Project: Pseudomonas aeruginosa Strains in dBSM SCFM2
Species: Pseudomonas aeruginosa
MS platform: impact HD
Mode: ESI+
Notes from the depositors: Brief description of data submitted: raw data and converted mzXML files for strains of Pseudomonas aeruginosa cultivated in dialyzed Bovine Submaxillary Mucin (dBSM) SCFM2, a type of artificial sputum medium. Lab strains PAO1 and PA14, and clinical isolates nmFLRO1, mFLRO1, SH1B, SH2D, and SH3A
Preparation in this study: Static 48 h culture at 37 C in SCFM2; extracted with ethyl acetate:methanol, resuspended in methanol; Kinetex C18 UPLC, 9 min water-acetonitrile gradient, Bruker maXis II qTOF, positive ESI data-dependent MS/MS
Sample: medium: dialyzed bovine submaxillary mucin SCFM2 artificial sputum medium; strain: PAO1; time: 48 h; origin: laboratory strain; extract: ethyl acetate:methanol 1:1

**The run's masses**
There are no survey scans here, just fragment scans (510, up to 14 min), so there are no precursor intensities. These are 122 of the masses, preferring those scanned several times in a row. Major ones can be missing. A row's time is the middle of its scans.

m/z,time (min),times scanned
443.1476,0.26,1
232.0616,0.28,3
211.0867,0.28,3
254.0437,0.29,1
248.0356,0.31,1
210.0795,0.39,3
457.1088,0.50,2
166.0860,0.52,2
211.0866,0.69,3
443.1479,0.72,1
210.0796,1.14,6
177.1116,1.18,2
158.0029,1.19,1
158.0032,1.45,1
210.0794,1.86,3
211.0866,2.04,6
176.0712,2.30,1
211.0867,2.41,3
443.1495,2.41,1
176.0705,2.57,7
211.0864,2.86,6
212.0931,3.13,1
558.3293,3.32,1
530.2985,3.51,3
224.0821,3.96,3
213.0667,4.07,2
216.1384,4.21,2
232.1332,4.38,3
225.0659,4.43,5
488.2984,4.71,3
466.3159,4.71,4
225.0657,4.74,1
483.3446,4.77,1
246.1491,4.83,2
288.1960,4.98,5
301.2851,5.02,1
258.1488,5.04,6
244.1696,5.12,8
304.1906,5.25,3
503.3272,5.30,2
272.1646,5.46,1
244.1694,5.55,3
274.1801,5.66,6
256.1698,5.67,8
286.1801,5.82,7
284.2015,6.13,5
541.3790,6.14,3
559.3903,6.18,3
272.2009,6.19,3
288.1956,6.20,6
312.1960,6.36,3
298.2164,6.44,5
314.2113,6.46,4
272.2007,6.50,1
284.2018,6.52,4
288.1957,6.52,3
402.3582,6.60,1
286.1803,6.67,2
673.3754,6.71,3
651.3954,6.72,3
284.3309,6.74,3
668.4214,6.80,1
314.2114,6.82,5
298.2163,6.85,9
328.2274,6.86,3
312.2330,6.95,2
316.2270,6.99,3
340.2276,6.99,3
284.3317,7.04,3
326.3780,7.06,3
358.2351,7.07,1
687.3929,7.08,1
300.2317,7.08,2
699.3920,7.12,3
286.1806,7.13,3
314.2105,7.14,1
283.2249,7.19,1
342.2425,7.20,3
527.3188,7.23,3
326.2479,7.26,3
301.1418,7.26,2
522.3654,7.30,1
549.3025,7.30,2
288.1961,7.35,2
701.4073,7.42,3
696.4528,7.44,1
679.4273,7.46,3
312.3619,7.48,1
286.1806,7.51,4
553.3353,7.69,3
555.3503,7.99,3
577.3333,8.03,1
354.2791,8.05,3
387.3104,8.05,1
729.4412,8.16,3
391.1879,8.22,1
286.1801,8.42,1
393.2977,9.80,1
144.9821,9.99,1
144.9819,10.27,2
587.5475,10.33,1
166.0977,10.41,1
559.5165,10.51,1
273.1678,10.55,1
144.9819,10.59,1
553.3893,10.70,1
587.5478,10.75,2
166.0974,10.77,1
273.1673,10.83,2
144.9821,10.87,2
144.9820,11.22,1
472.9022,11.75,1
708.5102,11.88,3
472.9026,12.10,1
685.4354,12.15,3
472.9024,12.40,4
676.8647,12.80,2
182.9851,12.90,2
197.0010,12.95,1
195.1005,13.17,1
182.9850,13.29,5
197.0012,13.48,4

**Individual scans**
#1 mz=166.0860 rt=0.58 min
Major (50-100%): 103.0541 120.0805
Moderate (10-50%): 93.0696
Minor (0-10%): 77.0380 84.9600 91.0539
Losses: CH2O2 (formic acid (or H2O + CO)) to 120.0805, C2H5NO2 (glycine) to 91.0539. Diagnostic: 120.0805 phenylalanine immonium, 91.0539 benzyl/tropylium. Putatively Phenylalanine (C9H11NO2, [M+H]+): NC(Cc1ccccc1)C(=O)O

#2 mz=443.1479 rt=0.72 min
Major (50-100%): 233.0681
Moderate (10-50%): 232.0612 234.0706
Likely Pyocyanin, C[n+]1c2ccccc2nc2c([O-])cccc21 (C13H10N2O, [2M+Na]+). Class: Diazanaphthalenes. This ion alone may not settle the call.

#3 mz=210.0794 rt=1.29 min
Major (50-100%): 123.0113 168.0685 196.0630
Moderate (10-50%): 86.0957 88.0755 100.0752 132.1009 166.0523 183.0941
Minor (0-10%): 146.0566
Fragment formulas: 196.0630 C6H14NO4S+, 168.0685 C5H14NO3S+, 123.0113 C3H7O3S+. Best structure, with high confidence: 3[N-Morpholino]propane sulfonic acid, O=S(=O)(O)CCCN1CCOCC1 (C7H15NO4S, [M+H]+). Class: Oxazinanes.
Ranked candidates for C7H15NO4S [M+H]+: 3[N-Morpholino]propane sulfonic acid, O=S(=O)(O)CCCN1CCOCC1, p=0.98; other, p=0.02

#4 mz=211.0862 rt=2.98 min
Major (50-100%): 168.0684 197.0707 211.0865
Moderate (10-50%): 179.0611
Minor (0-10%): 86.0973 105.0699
Fragment formulas: 197.0707 C12H9N2O+, 179.0611 C12H7N2+. Tentatively Pyocyanin, C[n+]1c2ccccc2nc2c([O-])cccc21 (C13H10N2O, [M+H]+). Class: Diazanaphthalenes.
Ranked candidates for C13H10N2O [M+H]+: Pyocyanin, C[n+]1c2ccccc2nc2c([O-])cccc21, p=0.68; other, p=0.32

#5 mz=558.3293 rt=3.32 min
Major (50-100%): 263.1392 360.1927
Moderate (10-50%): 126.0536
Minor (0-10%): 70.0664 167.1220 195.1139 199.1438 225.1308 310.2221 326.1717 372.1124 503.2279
Assigned product ions: 263.1392 C14H19N2O3+, 199.1438 C10H19N2O2+. Likely CC(C)C(N)C(=O)NC(C(=O)N1CCCC1C(=O)N1CCCC1C(=O)NC(Cc1ccccc1)C(=O)O)C(C)C or a close isomer (C29H43N5O6, [M+H]+). Class: Polypeptides.

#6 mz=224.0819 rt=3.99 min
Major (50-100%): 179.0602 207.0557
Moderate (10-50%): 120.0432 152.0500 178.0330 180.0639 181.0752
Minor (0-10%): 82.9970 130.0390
Fragments: 207.0557 C13H7N2O+, 181.0752 C12H9N2+, 179.0602 C12H7N2+, 120.0432 C7H6NO+. Best structure, with high confidence: phenazine-1-carboxamide, NC(=O)c1cccc2nc3ccccc3nc12 (C13H9N3O, [M+H]+). Class: Diazanaphthalenes.
Ranked candidates for C13H9N3O [M+H]+: phenazine-1-carboxamide, NC(=O)c1cccc2nc3ccccc3nc12, p=0.91; other, p=0.09

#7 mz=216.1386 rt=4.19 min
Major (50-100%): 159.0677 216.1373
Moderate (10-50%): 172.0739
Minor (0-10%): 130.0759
Tentatively Pseudane V, CCCCCc1cc(=O)c2ccccc2[nH]1 or a related isomer (C14H17NO, [M+H]+).
Ranked candidates for C14H17NO [M+H]+: Pseudane V, CCCCCc1cc(=O)c2ccccc2[nH]1, p=0.50; 2-isopentylquinoline-4-one, CC(C)CCc1cc(=O)c2ccccc2[nH]1, p=0.08; other, p=0.42

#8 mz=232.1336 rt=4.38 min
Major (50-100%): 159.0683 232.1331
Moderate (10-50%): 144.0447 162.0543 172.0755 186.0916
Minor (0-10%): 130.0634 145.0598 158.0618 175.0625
Precursor loses C2H6O to 186.0916. Peaks explained: 186.0916 C12H12NO+, 162.0543 C9H8NO2+, 144.0447 C9H6NO+. Tentatively 1-hydroxy-2-pentylquinolin-4-one, CCCCCc1cc(=O)c2ccccc2n1O (C14H17NO2, [M+H]+). Class: Quinolines and derivatives.
Ranked candidates for C14H17NO2 [M+H]+: 1-hydroxy-2-pentylquinolin-4-one, CCCCCc1cc(=O)c2ccccc2n1O, p=0.58; other, p=0.42

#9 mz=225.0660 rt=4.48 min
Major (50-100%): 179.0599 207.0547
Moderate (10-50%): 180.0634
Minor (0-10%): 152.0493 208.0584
The precursor loses H2O (water) to 207.0547, CH2O2 (formic acid (or H2O + CO)) to 179.0599. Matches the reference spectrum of phenazine-1-carboxylic acid. Formula C13H8N2O2, ion [M+H]+, structure O=C(O)c1cccc2nc3ccccc3nc12. Compound class: Diazanaphthalenes.

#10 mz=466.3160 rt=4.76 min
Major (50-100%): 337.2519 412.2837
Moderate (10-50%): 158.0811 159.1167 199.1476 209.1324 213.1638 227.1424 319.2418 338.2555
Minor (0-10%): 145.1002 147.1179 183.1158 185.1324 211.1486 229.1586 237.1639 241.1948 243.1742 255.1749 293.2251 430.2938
Peaks explained: 412.2837 C26H38NO3+, 337.2519 C24H33O+, 319.2418 C24H31+. C26H43NO6, seen as [M+H]+. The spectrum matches glycocholic acid, OC1CC2CC(O)CCC2(C)C2CC(O)C3(C)C(C(C)CCC(=O)NCC(=O)O)CCC3C12 (MSI level 2). Class: Lipids and lipid-like molecules > Steroids and steroid derivatives.

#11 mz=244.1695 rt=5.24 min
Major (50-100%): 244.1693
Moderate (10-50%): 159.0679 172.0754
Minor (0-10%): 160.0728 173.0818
Best structure, with high confidence: HHQ, CCCCCCCc1cc(=O)c2ccccc2[nH]1 (C16H21NO, [M+H]+). Class: Quinolines and derivatives.
Ranked candidates for C16H21NO [M+H]+: HHQ, CCCCCCCc1cc(=O)c2ccccc2[nH]1, p=1.00; other, p=0.00

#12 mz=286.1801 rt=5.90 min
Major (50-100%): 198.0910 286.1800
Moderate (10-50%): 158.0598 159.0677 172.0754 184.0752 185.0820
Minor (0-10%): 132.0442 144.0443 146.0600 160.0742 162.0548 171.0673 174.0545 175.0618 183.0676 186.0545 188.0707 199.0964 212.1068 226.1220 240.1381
Assigned product ions: 212.1068 C14H14NO+, 198.0910 C13H12NO+, 186.0545 C11H8NO2+, 184.0752 C12H10NO+, 172.0754 C11H10NO+, 158.0598 C10H8NO+. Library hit: CCCCCC=CCc1c(C)c(O)c2ccccc2[n+]1[O-]; C18H23NO2; [M+H]+.

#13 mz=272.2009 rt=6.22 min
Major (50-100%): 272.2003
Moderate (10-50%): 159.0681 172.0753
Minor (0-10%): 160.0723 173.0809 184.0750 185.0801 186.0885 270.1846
Tentatively 2-Nonylquinolin-4(1h)-One, CCCCCCCCCc1cc(=O)c2ccccc2[nH]1 (C18H25NO, [M+H]+).
Ranked candidates for C18H25NO [M+H]+: 2-Nonylquinolin-4(1h)-One, CCCCCCCCCc1cc(=O)c2ccccc2[nH]1, p=0.65; 3-methyl-2-octyl-1H-quinolin-4-one, CCCCCCCCc1[nH]c2ccccc2c(=O)c1C, p=0.04; other, p=0.31

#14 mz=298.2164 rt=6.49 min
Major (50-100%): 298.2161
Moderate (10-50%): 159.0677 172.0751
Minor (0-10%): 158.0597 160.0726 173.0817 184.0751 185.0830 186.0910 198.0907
Assigned product ions: 186.0910 C12H12NO+, 172.0751 C11H10NO+. C20H27NO, [M+H]+: CCCCCCCCC=CCc1cc(=O)c2ccccc2[nH]1 or an isomer (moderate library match). The spectrum does not place double bonds or branches.

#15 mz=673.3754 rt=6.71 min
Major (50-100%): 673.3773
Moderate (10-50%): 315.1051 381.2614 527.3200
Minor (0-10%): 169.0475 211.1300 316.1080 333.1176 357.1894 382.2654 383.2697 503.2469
Fragments: 381.2614 C20H38NaO5+, 333.1176 C14H21O9+, 315.1051 C12H20NaO8+, 211.1300 C10H20NaO3+. Tentatively Rha-Rha-C10-C10, CCCCCCCC(CC(=O)O)OC(=O)CC(CCCCCCC)OC1OC(C)C(O)C(O)C1OC1OC(C)C(O)C(O)C1O or a related isomer (C32H58O13, [M+Na]+). Class: Fatty Acyls.

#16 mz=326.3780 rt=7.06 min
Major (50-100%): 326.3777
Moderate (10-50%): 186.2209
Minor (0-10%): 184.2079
[M]+ of C22H48N: Didecyl-dimethylammonium, CCCCCCCCCC[N+](C)(C)CCCCCCCCCC, or an isomer much like it. Class: Organonitrogen compounds.

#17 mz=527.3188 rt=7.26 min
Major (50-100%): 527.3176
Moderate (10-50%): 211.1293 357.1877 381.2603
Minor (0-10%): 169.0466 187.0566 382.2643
Precursor loses C6H10O4 to 381.2603. Fragments: 381.2603 C20H38NaO5+, 357.1877 C16H30NaO7+, 211.1293 C10H20NaO3+. Likely Rha-C10-C10, CCCCCCCC(CC(=O)O)OC(=O)CC(CCCCCCC)OC1OC(C)C(O)C(O)C1O or a close isomer (C26H48O9, [M+Na]+). Class: Fatty Acyls.

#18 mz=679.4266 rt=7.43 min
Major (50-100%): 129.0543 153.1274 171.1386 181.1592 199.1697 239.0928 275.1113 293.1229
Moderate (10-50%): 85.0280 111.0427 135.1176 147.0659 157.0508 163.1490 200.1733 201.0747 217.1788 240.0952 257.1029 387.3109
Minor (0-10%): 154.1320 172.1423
Assigned ions: 293.1229 C12H21O8+, 171.1386 C10H19O2+. Tentatively CCCCCCCCCC(CC(=O)OC(CCCCCCC)CC(=O)O)OC1OC(C)C(O)C(O)C1OC1OC(C)C(O)C(O)C1O or a related isomer (C34H62O13, [M+H]+).
Ranked candidates for C34H62O13 [M+H]+: CCCCCCCCCC(CC(=O)OC(CCCCCCC)CC(=O)O)OC1OC(C)C(O)C(O)C1OC1OC(C)C(O)C(O)C1O, p=0.18; CCCCCCCCCC(CC(=O)O)OC(=O)CC(CCCCCCC)OC1OC(C)C(O)C(O)C1OC1OC(C)C(O)C(O)C1O, p=0.14; other, p=0.68

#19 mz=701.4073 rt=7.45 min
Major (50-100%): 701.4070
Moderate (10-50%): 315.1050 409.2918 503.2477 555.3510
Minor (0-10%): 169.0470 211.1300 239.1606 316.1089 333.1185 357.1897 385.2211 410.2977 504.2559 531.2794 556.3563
Comes out with scan 18, and the two masses fit one molecule, C34H62O13, as [M+H]+ there and [M+Na]+ here. Without that clue: Peaks explained: 409.2918 C22H42NaO5+, 315.1050 C12H20NaO8+. Tentatively CCCCCCCCCC(CC(=O)O)OC(=O)CC(CCCCCCC)OC1OC(C)C(O)C(O)C1OC1OC(C)C(O)C(O)C1O or a related isomer (C34H62O13, [M+Na]+). Class: Fatty Acyls.
Ranked candidates for C34H62O13 [M+Na]+: CCCCCCCCCC(CC(=O)O)OC(=O)CC(CCCCCCC)OC1OC(C)C(O)C(O)C1OC1OC(C)C(O)C(O)C1O, p=0.38; other, p=0.62

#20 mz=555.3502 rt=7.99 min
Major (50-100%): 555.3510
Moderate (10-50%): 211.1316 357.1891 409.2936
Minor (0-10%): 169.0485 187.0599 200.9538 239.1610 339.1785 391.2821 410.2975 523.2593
Tentatively CCCCCCCCCC(CC(=O)O)OC(=O)CC(CCCCCCC)OC1OC(C)C(O)C(O)C1O or a related isomer (C28H52O9, [M+Na]+). Class: Fatty Acyls.
Ranked candidates for C28H52O9 [M+Na]+: CCCCCCCCCC(CC(=O)O)OC(=O)CC(CCCCCCC)OC1OC(C)C(O)C(O)C1O, p=0.40; CCCCCCCCCC(CC(=O)OC(CCCCCCC)CC(=O)O)OC1OC(C)C(O)C(O)C1O, p=0.15; other, p=0.45

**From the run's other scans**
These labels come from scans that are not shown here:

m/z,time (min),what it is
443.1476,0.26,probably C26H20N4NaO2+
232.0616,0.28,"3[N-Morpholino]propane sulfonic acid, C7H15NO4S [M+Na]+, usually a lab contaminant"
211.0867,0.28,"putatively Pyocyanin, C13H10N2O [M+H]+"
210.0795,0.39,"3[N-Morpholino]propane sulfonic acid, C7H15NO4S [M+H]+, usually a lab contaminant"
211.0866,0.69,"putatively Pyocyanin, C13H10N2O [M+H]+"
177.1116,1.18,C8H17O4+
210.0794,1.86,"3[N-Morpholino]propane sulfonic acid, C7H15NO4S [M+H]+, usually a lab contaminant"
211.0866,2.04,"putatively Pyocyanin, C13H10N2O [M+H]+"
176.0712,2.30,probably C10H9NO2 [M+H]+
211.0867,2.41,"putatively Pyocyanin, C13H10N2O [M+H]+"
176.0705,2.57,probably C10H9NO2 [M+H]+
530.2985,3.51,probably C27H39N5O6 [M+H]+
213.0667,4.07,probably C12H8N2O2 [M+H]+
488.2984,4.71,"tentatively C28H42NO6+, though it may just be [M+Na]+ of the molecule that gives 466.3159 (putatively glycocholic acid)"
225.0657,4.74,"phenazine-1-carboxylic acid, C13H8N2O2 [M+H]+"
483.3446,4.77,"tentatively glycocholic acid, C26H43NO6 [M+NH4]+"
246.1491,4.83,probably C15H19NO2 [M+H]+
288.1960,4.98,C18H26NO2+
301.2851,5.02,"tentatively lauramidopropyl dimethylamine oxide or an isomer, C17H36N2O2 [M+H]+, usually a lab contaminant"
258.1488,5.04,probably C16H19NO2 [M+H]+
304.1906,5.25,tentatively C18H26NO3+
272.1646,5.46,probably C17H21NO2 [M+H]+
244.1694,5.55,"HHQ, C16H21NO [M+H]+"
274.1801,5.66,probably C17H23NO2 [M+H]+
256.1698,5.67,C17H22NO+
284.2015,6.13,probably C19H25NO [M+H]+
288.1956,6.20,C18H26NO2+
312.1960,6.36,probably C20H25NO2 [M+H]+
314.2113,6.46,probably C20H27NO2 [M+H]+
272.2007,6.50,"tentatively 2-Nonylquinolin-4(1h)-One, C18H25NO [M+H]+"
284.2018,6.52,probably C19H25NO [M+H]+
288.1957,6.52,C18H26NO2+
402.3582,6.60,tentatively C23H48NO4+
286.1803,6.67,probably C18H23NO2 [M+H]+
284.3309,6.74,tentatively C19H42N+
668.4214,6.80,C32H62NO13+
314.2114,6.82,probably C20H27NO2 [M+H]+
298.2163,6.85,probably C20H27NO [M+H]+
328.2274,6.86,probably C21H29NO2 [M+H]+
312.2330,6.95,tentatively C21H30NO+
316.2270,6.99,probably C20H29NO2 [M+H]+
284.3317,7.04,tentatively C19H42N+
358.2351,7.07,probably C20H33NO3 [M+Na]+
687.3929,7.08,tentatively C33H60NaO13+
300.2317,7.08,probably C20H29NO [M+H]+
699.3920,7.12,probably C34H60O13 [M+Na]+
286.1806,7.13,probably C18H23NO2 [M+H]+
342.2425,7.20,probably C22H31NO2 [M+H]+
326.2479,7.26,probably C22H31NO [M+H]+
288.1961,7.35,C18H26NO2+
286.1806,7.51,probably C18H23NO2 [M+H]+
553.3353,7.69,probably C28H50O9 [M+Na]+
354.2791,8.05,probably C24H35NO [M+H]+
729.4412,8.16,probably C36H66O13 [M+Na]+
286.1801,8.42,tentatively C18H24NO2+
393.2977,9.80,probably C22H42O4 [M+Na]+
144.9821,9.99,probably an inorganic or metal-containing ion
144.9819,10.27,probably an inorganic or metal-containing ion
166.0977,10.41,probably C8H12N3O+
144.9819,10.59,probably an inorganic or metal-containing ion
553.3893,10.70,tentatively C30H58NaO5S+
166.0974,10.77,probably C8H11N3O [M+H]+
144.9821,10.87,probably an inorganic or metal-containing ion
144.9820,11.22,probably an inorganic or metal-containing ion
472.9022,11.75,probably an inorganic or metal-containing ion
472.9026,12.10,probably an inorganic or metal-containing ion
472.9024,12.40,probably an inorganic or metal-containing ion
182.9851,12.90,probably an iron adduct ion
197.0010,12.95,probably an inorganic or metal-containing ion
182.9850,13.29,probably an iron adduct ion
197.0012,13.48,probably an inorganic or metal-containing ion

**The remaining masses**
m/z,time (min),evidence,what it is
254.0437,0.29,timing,"probably [M+2Na-H]+ of the molecule that gives 232.0616 (3[N-Morpholino]propane sulfonic acid), usually a lab contaminant"
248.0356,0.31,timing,"probably [M+K]+ of the molecule that gives 210.0795 (3[N-Morpholino]propane sulfonic acid), usually a lab contaminant"
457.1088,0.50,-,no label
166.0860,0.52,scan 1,"putatively Phenylalanine, C9H11NO2 [M+H]+"
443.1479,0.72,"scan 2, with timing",probably [2M+Na]+ of the molecule that gives 211.0866 (putatively Pyocyanin)
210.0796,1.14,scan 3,"3[N-Morpholino]propane sulfonic acid, C7H15NO4S [M+H]+, usually a lab contaminant"
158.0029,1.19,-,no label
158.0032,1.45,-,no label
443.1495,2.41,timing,probably [2M+Na]+ of the molecule that gives 211.0867 (putatively Pyocyanin)
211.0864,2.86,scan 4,"tentatively Pyocyanin, C13H10N2O [M+H]+"
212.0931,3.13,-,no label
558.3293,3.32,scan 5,"likely CC(C)C(N)C(=O)NC(C(=O)N1CCCC1C(=O)N1CCCC1C(=O)NC(Cc1ccccc1)C(=O)O)C(C)C or an isomer, C29H43N5O6 [M+H]+"
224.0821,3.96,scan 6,"phenazine-1-carboxamide, C13H9N3O [M+H]+"
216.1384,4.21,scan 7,"tentatively Pseudane V or an isomer, C14H17NO [M+H]+"
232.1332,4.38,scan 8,"tentatively 1-hydroxy-2-pentylquinolin-4-one, C14H17NO2 [M+H]+"
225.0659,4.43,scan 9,"putatively phenazine-1-carboxylic acid, C13H8N2O2 [M+H]+"
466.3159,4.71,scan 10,"putatively glycocholic acid, C26H43NO6 [M+H]+"
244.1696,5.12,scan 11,"HHQ, C16H21NO [M+H]+"
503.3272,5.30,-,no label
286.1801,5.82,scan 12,"putatively CCCCCC=CCc1c(C)c(O)c2ccccc2[n+]1[O-], C18H23NO2 [M+H]+"
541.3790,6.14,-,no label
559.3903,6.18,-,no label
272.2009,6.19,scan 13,"tentatively 2-Nonylquinolin-4(1h)-One, C18H25NO [M+H]+"
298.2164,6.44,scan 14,"tentatively CCCCCCCCC=CCc1cc(=O)c2ccccc2[nH]1 or an isomer, C20H27NO [M+H]+"
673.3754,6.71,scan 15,"tentatively Rha-Rha-C10-C10 or an isomer, C32H58O13 [M+Na]+"
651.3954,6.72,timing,probably [M+H]+ of the molecule that gives 673.3754 (tentatively Rha-Rha-C10-C10 or an isomer)
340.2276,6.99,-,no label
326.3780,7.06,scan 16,"Didecyl-dimethylammonium or an isomer, C22H48N [M]+, usually a lab contaminant"
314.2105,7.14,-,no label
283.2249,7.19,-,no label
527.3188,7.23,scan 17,"likely Rha-C10-C10 or an isomer, C26H48O9 [M+Na]+"
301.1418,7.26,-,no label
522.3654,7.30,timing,probably [M+NH4]+ of the molecule that gives 527.3188 (likely Rha-C10-C10 or an isomer)
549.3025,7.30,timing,probably [M+2Na-H]+ of the molecule that gives 527.3188 (likely Rha-C10-C10 or an isomer)
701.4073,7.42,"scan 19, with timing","tentatively CCCCCCCCCC(CC(=O)O)OC(=O)CC(CCCCCCC)OC1OC(C)C(O)C(O)C1OC1OC(C)C(O)C(O)C1O or an isomer, C34H62O13 [M+Na]+, though it may just be [M+Na]+ of the molecule that gives 679.4273 (C34H62O13)"
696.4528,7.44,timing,probably [M+NH4]+ of the molecule that gives 679.4273 (C34H62O13)
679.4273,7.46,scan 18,"tentatively CCCCCCCCCC(CC(=O)OC(CCCCCCC)CC(=O)O)OC1OC(C)C(O)C(O)C1OC1OC(C)C(O)C(O)C1O or an isomer, C34H62O13 [M+H]+"
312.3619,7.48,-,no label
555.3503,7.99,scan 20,"tentatively CCCCCCCCCC(CC(=O)O)OC(=O)CC(CCCCCCC)OC1OC(C)C(O)C(O)C1O or an isomer, C28H52O9 [M+Na]+"
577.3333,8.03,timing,probably [M+2Na-H]+ of the molecule that gives 555.3503 (C28H52O9)
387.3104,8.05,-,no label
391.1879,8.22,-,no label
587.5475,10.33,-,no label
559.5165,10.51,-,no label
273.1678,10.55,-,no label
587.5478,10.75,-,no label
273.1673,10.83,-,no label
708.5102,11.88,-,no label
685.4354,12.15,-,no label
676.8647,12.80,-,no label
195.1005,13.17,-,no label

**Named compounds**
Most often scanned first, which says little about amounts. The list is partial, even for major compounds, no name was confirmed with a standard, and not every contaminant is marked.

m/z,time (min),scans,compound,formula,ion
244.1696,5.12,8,HHQ,C16H21NO,[M+H]+
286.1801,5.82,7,putatively CCCCCC=CCc1c(C)c(O)c2ccccc2[n+]1[O-],C18H23NO2,[M+H]+
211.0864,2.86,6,tentatively Pyocyanin,C13H10N2O,[M+H]+
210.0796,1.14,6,"3[N-Morpholino]propane sulfonic acid, usually a lab contaminant",C7H15NO4S,[M+H]+
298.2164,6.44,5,tentatively CCCCCCCCC=CCc1cc(=O)c2ccccc2[nH]1 or an isomer,C20H27NO,[M+H]+
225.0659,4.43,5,putatively phenazine-1-carboxylic acid,C13H8N2O2,[M+H]+
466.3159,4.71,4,putatively glycocholic acid,C26H43NO6,[M+H]+
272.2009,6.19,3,tentatively 2-Nonylquinolin-4(1h)-One,C18H25NO,[M+H]+
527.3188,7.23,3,likely Rha-C10-C10 or an isomer,C26H48O9,[M+Na]+
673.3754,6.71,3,tentatively Rha-Rha-C10-C10 or an isomer,C32H58O13,[M+Na]+
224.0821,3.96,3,phenazine-1-carboxamide,C13H9N3O,[M+H]+
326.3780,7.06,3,"Didecyl-dimethylammonium or an isomer, usually a lab contaminant",C22H48N,[M]+
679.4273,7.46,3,tentatively CCCCCCCCCC(CC(=O)OC(CCCCCCC)CC(=O)O)OC1OC(C)C(O)C(O)C1OC1OC(C)C(O)C(O)C1O or an isomer,C34H62O13,[M+H]+
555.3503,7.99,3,tentatively CCCCCCCCCC(CC(=O)O)OC(=O)CC(CCCCCCC)OC1OC(C)C(O)C(O)C1O or an isomer,C28H52O9,[M+Na]+
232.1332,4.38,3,tentatively 1-hydroxy-2-pentylquinolin-4-one,C14H17NO2,[M+H]+
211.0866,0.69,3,putatively Pyocyanin,C13H10N2O,[M+H]+
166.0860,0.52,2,putatively Phenylalanine,C9H11NO2,[M+H]+
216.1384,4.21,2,tentatively Pseudane V or an isomer,C14H17NO,[M+H]+
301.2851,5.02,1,"tentatively lauramidopropyl dimethylamine oxide or an isomer, usually a lab contaminant",C17H36N2O2,[M+H]+
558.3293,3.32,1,likely CC(C)C(N)C(=O)NC(C(=O)N1CCCC1C(=O)N1CCCC1C(=O)NC(Cc1ccccc1)C(=O)O)C(C)C or an isomer,C29H43N5O6,[M+H]+